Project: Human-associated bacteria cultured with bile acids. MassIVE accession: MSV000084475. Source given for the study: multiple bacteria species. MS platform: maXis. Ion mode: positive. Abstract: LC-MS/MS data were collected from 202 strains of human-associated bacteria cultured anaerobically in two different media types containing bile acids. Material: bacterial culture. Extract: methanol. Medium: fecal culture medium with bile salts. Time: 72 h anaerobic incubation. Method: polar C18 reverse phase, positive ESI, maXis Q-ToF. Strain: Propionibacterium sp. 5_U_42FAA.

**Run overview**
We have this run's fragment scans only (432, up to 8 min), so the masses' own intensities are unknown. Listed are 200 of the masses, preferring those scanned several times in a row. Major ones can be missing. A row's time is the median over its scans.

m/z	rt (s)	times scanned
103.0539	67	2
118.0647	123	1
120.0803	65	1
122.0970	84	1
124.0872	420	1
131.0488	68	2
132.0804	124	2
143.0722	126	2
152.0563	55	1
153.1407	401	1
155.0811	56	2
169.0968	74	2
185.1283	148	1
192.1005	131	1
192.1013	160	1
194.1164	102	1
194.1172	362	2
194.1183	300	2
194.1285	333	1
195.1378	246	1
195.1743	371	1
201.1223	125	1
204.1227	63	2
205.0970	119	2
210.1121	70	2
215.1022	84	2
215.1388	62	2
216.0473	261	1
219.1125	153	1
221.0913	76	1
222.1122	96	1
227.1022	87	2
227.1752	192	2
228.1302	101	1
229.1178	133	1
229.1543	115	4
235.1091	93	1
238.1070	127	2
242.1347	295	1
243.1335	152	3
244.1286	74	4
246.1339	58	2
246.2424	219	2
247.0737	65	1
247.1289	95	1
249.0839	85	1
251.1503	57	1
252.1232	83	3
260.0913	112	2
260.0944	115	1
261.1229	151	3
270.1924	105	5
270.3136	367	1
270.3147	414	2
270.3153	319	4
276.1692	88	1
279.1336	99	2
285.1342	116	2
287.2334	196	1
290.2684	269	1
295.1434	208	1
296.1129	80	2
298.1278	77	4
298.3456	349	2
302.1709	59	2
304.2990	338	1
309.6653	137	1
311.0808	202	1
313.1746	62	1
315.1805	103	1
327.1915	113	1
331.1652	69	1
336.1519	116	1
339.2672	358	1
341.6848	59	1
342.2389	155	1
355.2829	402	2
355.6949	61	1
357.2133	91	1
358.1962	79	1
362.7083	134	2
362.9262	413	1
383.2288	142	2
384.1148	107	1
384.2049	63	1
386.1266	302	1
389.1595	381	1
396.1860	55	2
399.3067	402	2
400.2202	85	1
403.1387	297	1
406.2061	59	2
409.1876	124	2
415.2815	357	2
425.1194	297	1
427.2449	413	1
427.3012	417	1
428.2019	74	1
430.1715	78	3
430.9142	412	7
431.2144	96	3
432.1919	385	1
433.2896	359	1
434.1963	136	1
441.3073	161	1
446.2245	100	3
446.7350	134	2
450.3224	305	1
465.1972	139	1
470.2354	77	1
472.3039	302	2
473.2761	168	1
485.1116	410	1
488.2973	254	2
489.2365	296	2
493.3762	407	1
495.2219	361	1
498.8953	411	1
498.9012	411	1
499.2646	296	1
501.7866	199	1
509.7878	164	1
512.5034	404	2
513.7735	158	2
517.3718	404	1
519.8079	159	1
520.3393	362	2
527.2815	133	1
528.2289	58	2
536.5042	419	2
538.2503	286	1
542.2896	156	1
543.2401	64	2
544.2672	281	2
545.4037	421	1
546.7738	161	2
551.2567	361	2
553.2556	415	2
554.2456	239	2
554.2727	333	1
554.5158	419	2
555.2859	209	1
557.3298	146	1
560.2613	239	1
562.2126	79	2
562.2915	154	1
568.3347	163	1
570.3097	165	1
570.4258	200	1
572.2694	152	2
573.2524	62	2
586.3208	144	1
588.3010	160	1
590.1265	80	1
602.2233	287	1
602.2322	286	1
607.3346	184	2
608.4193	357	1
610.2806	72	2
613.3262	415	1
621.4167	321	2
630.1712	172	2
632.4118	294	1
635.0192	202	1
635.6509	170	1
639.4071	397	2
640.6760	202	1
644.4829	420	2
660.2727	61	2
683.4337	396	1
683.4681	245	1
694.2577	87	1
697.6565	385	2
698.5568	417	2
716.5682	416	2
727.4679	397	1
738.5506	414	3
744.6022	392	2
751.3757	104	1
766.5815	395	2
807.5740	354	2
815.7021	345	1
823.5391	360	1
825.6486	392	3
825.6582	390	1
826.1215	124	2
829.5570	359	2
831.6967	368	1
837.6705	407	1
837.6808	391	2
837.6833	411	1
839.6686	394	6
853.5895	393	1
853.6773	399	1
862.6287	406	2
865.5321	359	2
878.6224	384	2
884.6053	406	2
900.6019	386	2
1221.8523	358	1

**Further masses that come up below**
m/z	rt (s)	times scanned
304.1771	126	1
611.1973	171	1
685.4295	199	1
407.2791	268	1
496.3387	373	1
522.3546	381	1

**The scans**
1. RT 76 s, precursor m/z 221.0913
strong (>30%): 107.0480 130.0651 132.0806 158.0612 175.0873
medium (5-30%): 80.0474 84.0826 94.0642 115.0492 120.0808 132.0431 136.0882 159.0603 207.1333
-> [M+H]+ of C11H12N2O3; best candidate, uncertain: Oxindolylalanine, NC(CC1C(=O)Nc2ccccc21)C(=O)O. A better scan would help confirm this.
Chance of each structure for C11H12N2O3 [M+H]+:
- Oxindolylalanine, NC(CC1C(=O)Nc2ccccc21)C(=O)O: 0.51
- other: 0.49
Peak formulas, by exact mass:
- 94.0642: C6H8N+
- 107.0480: C7H7O+
- 115.0492: C4H7N2O2+
- 120.0808: C8H10N+
- 130.0651: C9H8N+ (C2H5NO3 lost)
- 132.0431: C8H6NO+ (C3H7NO2 lost)
- 132.0806: C9H10N+ (C2H3NO3 lost)
- 136.0882: C9H12O+•

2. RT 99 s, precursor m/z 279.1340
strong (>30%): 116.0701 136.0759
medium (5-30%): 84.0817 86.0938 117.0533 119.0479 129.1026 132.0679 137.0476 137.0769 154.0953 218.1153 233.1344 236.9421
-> [M+H]+ of C14H18N2O4; a weak lead is tyrosyl-proline, NC(Cc1ccc(O)cc1)C(=O)N1CCCC1C(=O)O or something close to it.
Chance of each structure for C14H18N2O4 [M+H]+:
- tyrosyl-proline, NC(Cc1ccc(O)cc1)C(=O)N1CCCC1C(=O)O: 0.24
- other: 0.76
Peak formulas, by exact mass:
- 116.0701: C5H10NO2+
- 119.0479: C8H7O+
- 129.1026: C6H13N2O+
- 136.0759: C8H10NO+
- 137.0476: C7H7NO2+•

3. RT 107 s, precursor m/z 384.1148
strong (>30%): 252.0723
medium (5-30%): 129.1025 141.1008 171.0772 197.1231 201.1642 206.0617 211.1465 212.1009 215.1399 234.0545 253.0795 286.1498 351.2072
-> [M+H]+ of C14H17N5O8; best candidate, uncertain: S-N6-succinyladenosine, O=C(O)CC(Nc1ncnc2c1ncn2C1OC(CO)C(O)C1O)C(=O)O.
Chance of each structure for C14H17N5O8 [M+H]+:
- S-N6-succinyladenosine, O=C(O)CC(Nc1ncnc2c1ncn2C1OC(CO)C(O)C1O)C(=O)O: 0.51
- other: 0.49
Peak formulas, by exact mass:
- 129.1025: C6H13N2O+
- 252.0723: C9H10N5O4+

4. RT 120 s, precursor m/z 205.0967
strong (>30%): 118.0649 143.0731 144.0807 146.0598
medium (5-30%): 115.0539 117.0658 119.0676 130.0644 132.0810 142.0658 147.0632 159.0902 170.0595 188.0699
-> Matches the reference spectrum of Tryptophan. Formula C11H12N2O2, ion [M+H]+, structure NC(Cc1c[nH]c2ccccc12)C(=O)O.
Peak formulas, by exact mass:
- 115.0539: C9H7+ (C2H6N2O2 lost)
- 117.0658: C4H9N2O2+ (C7H4 lost)
- 118.0649: C8H8N+ (C3H5NO2 lost)
- 130.0644: C9H8N+ indolylmethyl (quinolinium)
- 132.0810: C9H10N+ (C2H3NO2 lost)
- 143.0731: C10H9N+•
- 144.0807: C10H10N+ (CH3NO2 lost)
- 146.0598: C9H8NO+ (C2H5NO lost)
- 170.0595: C11H8NO+ (H2O + NH3 lost)
- 188.0699: C11H10NO2+ (NH3 lost)

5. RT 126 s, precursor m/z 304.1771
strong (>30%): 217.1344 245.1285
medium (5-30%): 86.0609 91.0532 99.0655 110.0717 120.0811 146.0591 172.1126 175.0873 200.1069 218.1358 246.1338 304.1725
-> Likely N=C(N)NCCCC1NC(=O)C(Cc2ccccc2)NC1=O or a close isomer (C15H21N5O2, [M+H]+).
Peak formulas, by exact mass:
- 91.0532: C7H7+
- 110.0717: C5H8N3+
- 120.0811: C8H10N+
- 146.0591: C9H8NO+
- 172.1126: C12H14N+
- 200.1069: C13H14NO+
- 245.1285: C14H17N2O2+ (CH5N3 lost)
- 304.1725: C15H22N5O2+ (precursor)

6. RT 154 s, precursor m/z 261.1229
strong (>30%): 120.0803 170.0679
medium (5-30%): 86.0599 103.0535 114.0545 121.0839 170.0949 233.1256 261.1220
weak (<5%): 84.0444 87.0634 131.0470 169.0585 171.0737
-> [M+H]+ of C14H16N2O3. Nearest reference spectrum cyclo(Phe-4-Hyp), O=C1NC(Cc2ccccc2)C(=O)N2CC(O)CC12; the fit is partial, so an isomer is as likely.
Peak formulas, by exact mass:
- 103.0535: C8H7+
- 114.0545: C5H8NO2+
- 120.0803: C8H10N+
- 170.0679: C7H10N2O3+•
- 261.1220: C14H17N2O3+ (precursor)

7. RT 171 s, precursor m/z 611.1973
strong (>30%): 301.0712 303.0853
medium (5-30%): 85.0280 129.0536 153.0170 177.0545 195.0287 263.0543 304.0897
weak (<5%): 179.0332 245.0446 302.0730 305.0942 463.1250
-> Formula C28H34O15, ion [M+H]+. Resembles Hesperidin (COc1ccc(C2CC(=O)c3c(O)cc(OC4OC(COC5OC(C)C(O)C(O)C5O)C(O)C(O)C4O)cc3O2)cc1O) but not peak for peak; possibly an isomer. Ambiguous: Neohesperidin (COc1ccc(C2CC(=O)c3c(O)cc(OC4OC(CO)C(O)C(O)C4OC4OC(C)C(O)C(O)C4O)cc3O2)cc1O) fits too.
Peak formulas, by exact mass:
- 85.0280: C4H5O2+
- 129.0536: C6H9O3+
- 153.0170: C7H5O4+
- 177.0545: C10H9O3+
- 179.0332: C9H7O4+
- 195.0287: C9H7O5+
- 245.0446: C13H9O5+
- 263.0543: C13H11O6+
- 301.0712: C16H13O6+
- 303.0853: C16H15O6+

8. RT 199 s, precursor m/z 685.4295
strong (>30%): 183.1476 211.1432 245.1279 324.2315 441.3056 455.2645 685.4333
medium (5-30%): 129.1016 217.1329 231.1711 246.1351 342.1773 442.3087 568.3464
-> [M+H]+ of C36H56N6O7; a weak lead is CCC(C)C(NC(=O)C(NC(=O)C1CCCN1C(=O)C(Cc1ccccc1)NC(=O)C1CCCN1)C(C)CC)C(=O)NC(C(=O)O)C(C)C or something close to it.
Chance of each structure for C36H56N6O7 [M+H]+:
- CCC(C)C(NC(=O)C(NC(=O)C1CCCN1C(=O)C(Cc1ccccc1)NC(=O)C1CCCN1)C(C)CC)C(=O)NC(C(=O)O)C(C)C: 0.15
- other: 0.85
Peak formulas, by exact mass:
- 129.1016: C6H13N2O+
- 211.1432: C11H19N2O2+
- 217.1329: C13H17N2O+
- 231.1711: C11H23N2O3+
- 245.1279: C14H17N2O2+
- 246.1351: C12H16N5O+
- 324.2315: C22H30NO+
- 342.1773: C14H24N5O5+
- 441.3056: C22H41N4O5+
- 455.2645: C25H35N4O4+
- 568.3464: C31H46N5O5+
- 685.4333: C36H57N6O7+ (precursor)

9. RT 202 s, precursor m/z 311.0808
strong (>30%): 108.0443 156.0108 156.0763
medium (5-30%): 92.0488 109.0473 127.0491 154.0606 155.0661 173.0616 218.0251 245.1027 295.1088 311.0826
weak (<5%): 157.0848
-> [M+H]+, C12H14N4O4S, COc1cc(NS(=O)(=O)c2ccc(N)cc2)nc(OC)n1, Sulfadimethoxine [level 2] Could also be Sulfadoxine (COc1ncnc(NS(=O)(=O)c2ccc(N)cc2)c1OC).
Peak formulas, by exact mass:
- 92.0488: C6H6N+
- 108.0443: C6H6NO+
- 127.0491: C5H7N2O2+
- 154.0606: C6H8N3O2+
- 156.0108: C6H6NO2S+
- 156.0763: C6H10N3O2+
- 245.1027: C12H13N4O2+ (H2O2S lost)
- 311.0826: C12H15N4O4S+ (precursor)

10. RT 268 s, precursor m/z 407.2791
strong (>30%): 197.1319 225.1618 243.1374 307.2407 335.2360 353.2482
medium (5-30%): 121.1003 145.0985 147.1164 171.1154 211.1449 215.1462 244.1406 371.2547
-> [M+H]+ of C24H38O5; best candidate, uncertain: 3-alpha-7-beta-12-keto, CC(CCC(=O)O)C1CCC2C3C(O)CC4CC(O)CCC4(C)C3CC(=O)C12C. Likely class: Steroids and steroid derivatives.
Chance of each structure for C24H38O5 [M+H]+:
- 3-alpha-7-beta-12-keto, CC(CCC(=O)O)C1CCC2C3C(O)CC4CC(O)CCC4(C)C3CC(=O)C12C: 0.63
- CC(CCC(=O)O)C1CC(=O)C2C3CCC4CC(O)CCC4(C)C3CC(O)C12C: 0.05
- other: 0.32
Peak formulas, by exact mass:
- 121.1003: C9H13+
- 147.1164: C11H15+
- 171.1154: C13H15+
- 197.1319: C15H17+
- 307.2407: C23H31+
- 335.2360: C24H31O+
- 353.2482: C24H33O2+ (3 H2O lost)

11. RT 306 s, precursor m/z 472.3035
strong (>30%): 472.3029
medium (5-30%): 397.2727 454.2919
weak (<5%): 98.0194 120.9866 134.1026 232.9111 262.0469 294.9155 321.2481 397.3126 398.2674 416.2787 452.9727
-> [M+Na]+ of C26H43NO5; a weak lead is glycodeoxycholic acid, CC(CCC(=O)NCC(=O)O)C1CCC2C3CCC4CC(O)CCC4(C)C3CC(O)C12C or something close to it.
Chance of each structure for C26H43NO5 [M+Na]+:
- glycodeoxycholic acid, CC(CCC(=O)NCC(=O)O)C1CCC2C3CCC4CC(O)CCC4(C)C3CC(O)C12C: 0.28
- CC(CCC(=O)O)C1CCC2C3CCC4CC(OC(=O)CN)CCC4(C)C3CC(O)C12C: 0.05
- CNC(=O)OC1CCC2(C)C(CCC3C2CC(O)C2(C)C(C(C)CCC(=O)O)CCC32)C1: 0.04
- other: 0.63
Peak formulas, by exact mass:
- 397.2727: C26H37O3+
- 416.2787: C25H38NO4+
- 454.2919: C26H41NNaO4+ (H2O lost)
- 472.3029: C26H43NNaO5+ (precursor)

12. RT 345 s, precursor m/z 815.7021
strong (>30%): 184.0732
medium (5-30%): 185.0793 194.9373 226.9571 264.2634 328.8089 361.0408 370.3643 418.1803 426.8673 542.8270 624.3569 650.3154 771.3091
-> [M+H]+ of SM 42:1;O2, C47H95N2O6P (rule-based lipid annotation).
Peak formulas, by exact mass:
- 184.0732: C5H15NO4P+

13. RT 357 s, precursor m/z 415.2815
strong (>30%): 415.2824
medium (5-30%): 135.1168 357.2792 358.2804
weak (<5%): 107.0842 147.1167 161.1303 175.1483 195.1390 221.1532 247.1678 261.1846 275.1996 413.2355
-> ChenoDeoxyCholic acid, CC(CCC(=O)O)C1CCC2C3C(O)CC4CC(O)CCC4(C)C3CCC12C or a close isomer (C24H40O4, [M+Na]+).
Peak formulas, by exact mass:
- 135.1168: C10H15+
- 147.1167: C11H15+
- 175.1483: C13H19+
- 221.1532: C14H21O2+
- 247.1678: C16H23O2+
- 261.1846: C17H25O2+
- 275.1996: C18H27O2+
- 357.2792: C24H37O2+
- 415.2824: C24H40NaO4+ (precursor)

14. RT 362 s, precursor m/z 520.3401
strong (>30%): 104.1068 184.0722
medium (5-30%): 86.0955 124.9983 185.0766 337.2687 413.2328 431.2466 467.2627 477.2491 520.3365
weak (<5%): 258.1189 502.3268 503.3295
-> LPC 18:2, C26H50NO7P, [M+H]+; lysophosphatidylcholine by its class-specific fragments.
Peak formulas, by exact mass:
- 86.0955: C5H12N+
- 104.1068: C5H14NO+
- 184.0722: C5H15NO4P+
- 502.3268: C26H49NO6P+ (H2O lost)
- 520.3365: C26H51NO7P+ (precursor)

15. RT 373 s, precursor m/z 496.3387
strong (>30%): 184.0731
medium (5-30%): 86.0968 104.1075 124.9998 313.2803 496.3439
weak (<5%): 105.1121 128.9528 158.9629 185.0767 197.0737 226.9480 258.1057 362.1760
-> Lipid: LPC 16:0 (C24H50NO7P, [M+H]+).
Peak formulas, by exact mass:
- 86.0968: C5H12N+
- 104.1075: C5H14NO+
- 124.9998: C2H6O4P+
- 184.0731: C5H15NO4P+
- 496.3439: C24H51NO7P+ (precursor)

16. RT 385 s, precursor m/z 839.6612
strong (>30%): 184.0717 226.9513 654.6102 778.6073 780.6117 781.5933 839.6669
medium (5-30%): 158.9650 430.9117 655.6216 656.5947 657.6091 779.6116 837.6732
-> A weak lead: PC O-40:5, C48H88NO7P, [M+NH4]+. A better scan would help confirm this.
Peak formulas, by exact mass:
- 184.0717: C5H15NO4P+
- 656.5947: C43H78NO3+
- 778.6073: C46H85NO6P+ (C2H7NO lost)
- 780.6117: C45H85N2O6P+•
- 781.5933: C45H84NO7P+•
- 839.6669: C48H92N2O7P+ (precursor)

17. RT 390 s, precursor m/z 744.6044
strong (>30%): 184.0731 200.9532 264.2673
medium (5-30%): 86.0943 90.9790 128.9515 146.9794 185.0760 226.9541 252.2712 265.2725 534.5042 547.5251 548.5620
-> A weak lead: SM 36:3;O2, C41H79N2O6P, [M+NH4]+. A better scan would help confirm this.
Peak formulas, by exact mass:
- 184.0731: C5H15NO4P+
- 264.2673: C18H34N+
- 534.5042: C38H64N+
- 547.5251: C40H67+

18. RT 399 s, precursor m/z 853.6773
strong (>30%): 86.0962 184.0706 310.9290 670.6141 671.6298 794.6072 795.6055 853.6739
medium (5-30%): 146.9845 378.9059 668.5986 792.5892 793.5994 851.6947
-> A weak lead: SM 42:1;O3, C47H95N2O7P, [M+Na]+.
Peak formulas, by exact mass:
- 86.0962: C5H12N+
- 146.9845: C4H4O4P+
- 668.5986: C44H78NO3+
- 670.6141: C44H80NO3+
- 853.6739: C47H95N2NaO7P+ (precursor)

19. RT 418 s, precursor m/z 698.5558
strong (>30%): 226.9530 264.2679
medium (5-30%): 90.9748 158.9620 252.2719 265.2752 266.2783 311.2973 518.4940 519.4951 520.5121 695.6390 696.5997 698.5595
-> The fragments point to hexosylceramide: HexCer 18:1;O2/16:1, C40H75NO8, [M+H]+.
Peak formulas, by exact mass:
- 264.2679: C18H34N+
- 518.4940: C34H64NO2+
- 698.5595: C40H76NO8+ (precursor)

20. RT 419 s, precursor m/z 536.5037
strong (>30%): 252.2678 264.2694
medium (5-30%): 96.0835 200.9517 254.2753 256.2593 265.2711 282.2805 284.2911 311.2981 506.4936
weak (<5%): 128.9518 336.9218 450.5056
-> Level 3: Cer 18:1;O2/16:1 | C34H65NO3 | [M+H]+.
Peak formulas, by exact mass:
- 252.2678: C17H34N+
- 264.2694: C18H34N+
- 506.4936: C33H64NO2+ (CH2O lost)

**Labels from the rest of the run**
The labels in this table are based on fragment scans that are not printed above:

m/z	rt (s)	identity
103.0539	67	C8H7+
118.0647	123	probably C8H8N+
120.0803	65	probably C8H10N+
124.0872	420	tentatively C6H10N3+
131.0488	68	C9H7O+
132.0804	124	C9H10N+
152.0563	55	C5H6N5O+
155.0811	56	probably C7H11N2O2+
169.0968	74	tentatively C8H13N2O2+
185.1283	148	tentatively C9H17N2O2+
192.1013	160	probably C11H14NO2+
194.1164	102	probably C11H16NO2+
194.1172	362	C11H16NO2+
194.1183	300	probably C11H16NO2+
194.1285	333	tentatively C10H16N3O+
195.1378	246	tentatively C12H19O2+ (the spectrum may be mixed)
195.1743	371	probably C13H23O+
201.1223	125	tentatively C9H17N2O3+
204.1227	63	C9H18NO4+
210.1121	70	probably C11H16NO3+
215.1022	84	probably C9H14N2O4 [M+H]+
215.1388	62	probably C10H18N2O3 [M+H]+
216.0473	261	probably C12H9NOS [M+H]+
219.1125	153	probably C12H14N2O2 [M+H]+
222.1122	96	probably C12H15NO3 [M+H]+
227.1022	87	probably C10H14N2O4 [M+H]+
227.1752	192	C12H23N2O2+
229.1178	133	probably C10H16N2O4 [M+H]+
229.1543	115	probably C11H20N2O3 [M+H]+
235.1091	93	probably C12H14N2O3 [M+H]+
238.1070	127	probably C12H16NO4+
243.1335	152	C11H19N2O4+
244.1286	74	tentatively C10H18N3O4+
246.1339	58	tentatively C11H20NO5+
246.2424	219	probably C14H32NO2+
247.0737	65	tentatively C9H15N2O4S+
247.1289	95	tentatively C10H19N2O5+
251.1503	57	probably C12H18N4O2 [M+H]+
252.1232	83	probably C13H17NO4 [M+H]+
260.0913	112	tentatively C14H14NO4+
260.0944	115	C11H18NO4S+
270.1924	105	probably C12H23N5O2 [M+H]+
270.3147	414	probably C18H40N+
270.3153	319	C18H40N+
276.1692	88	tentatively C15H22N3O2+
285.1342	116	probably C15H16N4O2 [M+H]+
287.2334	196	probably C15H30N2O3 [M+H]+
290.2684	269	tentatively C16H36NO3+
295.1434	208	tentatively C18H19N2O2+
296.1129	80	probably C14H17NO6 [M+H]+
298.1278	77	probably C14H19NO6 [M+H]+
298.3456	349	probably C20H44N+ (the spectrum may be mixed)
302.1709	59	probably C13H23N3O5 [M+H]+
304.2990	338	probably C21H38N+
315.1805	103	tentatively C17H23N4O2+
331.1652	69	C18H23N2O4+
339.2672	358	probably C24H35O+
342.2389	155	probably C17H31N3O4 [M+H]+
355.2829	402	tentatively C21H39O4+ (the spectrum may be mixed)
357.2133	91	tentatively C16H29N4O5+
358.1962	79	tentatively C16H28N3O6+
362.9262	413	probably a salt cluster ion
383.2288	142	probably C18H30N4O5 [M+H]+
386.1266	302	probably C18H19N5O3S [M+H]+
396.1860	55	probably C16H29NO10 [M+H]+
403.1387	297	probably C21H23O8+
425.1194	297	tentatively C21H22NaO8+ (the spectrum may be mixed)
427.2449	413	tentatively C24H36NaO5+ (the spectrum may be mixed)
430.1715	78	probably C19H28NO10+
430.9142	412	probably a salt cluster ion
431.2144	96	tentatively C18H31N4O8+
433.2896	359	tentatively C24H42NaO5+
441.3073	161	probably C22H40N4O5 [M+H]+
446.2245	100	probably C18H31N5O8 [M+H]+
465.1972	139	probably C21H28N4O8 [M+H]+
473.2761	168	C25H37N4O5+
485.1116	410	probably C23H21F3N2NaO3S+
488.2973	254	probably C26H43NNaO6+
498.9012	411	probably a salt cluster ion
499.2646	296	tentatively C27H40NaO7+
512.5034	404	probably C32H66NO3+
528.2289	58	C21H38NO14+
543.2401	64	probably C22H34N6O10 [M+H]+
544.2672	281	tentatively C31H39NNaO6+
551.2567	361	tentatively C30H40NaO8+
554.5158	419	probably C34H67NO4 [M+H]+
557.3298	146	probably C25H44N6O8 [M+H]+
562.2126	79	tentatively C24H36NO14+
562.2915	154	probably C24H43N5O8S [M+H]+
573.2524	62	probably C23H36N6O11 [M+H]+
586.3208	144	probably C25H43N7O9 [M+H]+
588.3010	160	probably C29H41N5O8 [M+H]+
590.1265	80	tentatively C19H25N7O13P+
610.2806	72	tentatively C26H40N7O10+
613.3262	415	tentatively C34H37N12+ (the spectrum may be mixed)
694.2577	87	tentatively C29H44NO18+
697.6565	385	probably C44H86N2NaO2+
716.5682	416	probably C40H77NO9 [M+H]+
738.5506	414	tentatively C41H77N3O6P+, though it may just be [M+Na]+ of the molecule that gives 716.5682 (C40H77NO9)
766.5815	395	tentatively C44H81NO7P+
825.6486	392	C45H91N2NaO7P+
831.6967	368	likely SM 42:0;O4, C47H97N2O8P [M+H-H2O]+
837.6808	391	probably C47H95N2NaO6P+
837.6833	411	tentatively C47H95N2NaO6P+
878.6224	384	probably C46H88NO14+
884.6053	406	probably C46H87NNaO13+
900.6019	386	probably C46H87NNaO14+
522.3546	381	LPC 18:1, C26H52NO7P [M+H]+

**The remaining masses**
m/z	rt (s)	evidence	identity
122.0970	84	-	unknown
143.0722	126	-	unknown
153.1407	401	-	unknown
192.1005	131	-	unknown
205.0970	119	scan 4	putatively Tryptophan, C11H12N2O2 [M+H]+
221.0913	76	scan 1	tentatively Oxindolylalanine, C11H12N2O3 [M+H]+
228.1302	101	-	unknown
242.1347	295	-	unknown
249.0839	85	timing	probably [M+Na]+ of the molecule that gives 227.1022 (C10H14N2O4)
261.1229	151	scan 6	tentatively cyclo(Phe-4-Hyp) or an isomer, C14H16N2O3 [M+H]+
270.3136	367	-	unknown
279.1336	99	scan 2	tentatively tyrosyl-proline or an isomer, C14H18N2O4 [M+H]+
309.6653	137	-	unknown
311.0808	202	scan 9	putatively Sulfadimethoxine or an isomer, C12H14N4O4S [M+H]+, often an added standard
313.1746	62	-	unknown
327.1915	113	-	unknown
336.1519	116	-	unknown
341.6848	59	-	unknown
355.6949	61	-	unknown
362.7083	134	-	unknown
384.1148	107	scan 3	tentatively S-N6-succinyladenosine, C14H17N5O8 [M+H]+
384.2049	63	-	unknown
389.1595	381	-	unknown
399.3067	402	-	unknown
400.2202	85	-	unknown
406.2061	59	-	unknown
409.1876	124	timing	probably [2M+H]+ of the molecule that gives 205.0970 (putatively Tryptophan)
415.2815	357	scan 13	ChenoDeoxyCholic acid or an isomer, C24H40O4 [M+Na]+
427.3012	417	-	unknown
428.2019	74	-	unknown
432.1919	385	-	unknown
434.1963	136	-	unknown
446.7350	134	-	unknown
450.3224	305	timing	probably [M+H]+ of the molecule that gives 472.3039 (tentatively glycodeoxycholic acid or an isomer)
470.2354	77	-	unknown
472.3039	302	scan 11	tentatively glycodeoxycholic acid or an isomer, C26H43NO5 [M+Na]+
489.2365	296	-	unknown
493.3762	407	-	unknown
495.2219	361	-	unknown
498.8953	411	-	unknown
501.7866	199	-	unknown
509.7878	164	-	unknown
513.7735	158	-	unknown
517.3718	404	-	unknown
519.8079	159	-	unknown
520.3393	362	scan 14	LPC 18:2, C26H50NO7P [M+H]+
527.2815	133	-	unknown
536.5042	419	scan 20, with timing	Cer 18:1;O2/16:1, C34H65NO3 [M+H]+, though it may just be [M+H-H2O]+ of the molecule that gives 554.5158 (C34H67NO4)
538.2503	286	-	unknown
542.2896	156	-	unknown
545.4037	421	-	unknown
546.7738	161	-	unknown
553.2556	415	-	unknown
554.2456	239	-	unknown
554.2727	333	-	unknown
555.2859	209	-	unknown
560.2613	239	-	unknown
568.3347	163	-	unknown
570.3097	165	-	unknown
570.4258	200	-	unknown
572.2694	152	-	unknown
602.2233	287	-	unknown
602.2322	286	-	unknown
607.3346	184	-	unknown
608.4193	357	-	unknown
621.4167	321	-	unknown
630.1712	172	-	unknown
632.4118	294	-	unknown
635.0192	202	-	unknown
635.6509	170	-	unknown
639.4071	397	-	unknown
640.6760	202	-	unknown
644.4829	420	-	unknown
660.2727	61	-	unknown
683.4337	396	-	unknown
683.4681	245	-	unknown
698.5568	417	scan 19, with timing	HexCer 18:1;O2/16:1, C40H75NO8 [M+H]+, though it may just be [M+H-H2O]+ of the molecule that gives 716.5682 (C40H77NO9)
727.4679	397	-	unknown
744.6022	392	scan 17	tentatively SM 36:3;O2, C41H79N2O6P [M+NH4]+
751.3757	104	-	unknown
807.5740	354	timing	probably [2M+Na]+ of the molecule that gives 415.2815 (ChenoDeoxyCholic acid or an isomer)
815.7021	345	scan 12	SM 42:1;O2, C47H95N2O6P [M+H]+
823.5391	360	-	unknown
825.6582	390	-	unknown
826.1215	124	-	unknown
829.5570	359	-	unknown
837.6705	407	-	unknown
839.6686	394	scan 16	tentatively PC O-40:5, C48H88NO7P [M+NH4]+
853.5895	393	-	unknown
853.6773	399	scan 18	tentatively SM 42:1;O3, C47H95N2O7P [M+Na]+
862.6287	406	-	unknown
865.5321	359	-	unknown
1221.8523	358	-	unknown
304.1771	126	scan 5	likely N=C(N)NCCCC1NC(=O)C(Cc2ccccc2)NC1=O or an isomer, C15H21N5O2 [M+H]+
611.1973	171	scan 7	tentatively Hesperidin or an isomer, C28H34O15 [M+H]+
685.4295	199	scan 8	tentatively CCC(C)C(NC(=O)C(NC(=O)C1CCCN1C(=O)C(Cc1ccccc1)NC(=O)C1CCCN1)C(C)CC)C(=O)NC(C(=O)O)C(C)C or an isomer, C36H56N6O7 [M+H]+
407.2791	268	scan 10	tentatively 3-alpha-7-beta-12-keto, C24H38O5 [M+H]+
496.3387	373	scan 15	LPC 16:0, C24H50NO7P [M+H]+

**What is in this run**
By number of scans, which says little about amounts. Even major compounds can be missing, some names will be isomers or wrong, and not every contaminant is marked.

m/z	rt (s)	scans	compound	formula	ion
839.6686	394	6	tentatively PC O-40:5	C48H88NO7P	[M+NH4]+
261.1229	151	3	tentatively cyclo(Phe-4-Hyp) or an isomer	C14H16N2O3	[M+H]+
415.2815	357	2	ChenoDeoxyCholic acid or an isomer	C24H40O4	[M+Na]+
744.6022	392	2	tentatively SM 36:3;O2	C41H79N2O6P	[M+NH4]+
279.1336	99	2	tentatively tyrosyl-proline or an isomer	C14H18N2O4	[M+H]+
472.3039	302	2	tentatively glycodeoxycholic acid or an isomer	C26H43NO5	[M+Na]+
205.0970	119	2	putatively Tryptophan	C11H12N2O2	[M+H]+
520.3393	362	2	LPC 18:2	C26H50NO7P	[M+H]+
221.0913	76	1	tentatively Oxindolylalanine	C11H12N2O3	[M+H]+
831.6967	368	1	likely SM 42:0;O4	C47H97N2O8P	[M+H-H2O]+
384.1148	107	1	tentatively S-N6-succinyladenosine	C14H17N5O8	[M+H]+
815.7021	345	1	SM 42:1;O2	C47H95N2O6P	[M+H]+
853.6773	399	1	tentatively SM 42:1;O3	C47H95N2O7P	[M+Na]+
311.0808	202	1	putatively Sulfadimethoxine or an isomer, often an added standard	C12H14N4O4S	[M+H]+
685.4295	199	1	tentatively CCC(C)C(NC(=O)C(NC(=O)C1CCCN1C(=O)C(Cc1ccccc1)NC(=O)C1CCCN1)C(C)CC)C(=O)NC(C(=O)O)C(C)C or an isomer	C36H56N6O7	[M+H]+
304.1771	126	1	likely N=C(N)NCCCC1NC(=O)C(Cc2ccccc2)NC1=O or an isomer	C15H21N5O2	[M+H]+
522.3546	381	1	LPC 18:1	C26H52NO7P	[M+H]+
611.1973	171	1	tentatively Hesperidin or an isomer	C28H34O15	[M+H]+
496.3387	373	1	LPC 16:0	C24H50NO7P	[M+H]+
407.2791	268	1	tentatively 3-alpha-7-beta-12-keto	C24H38O5	[M+H]+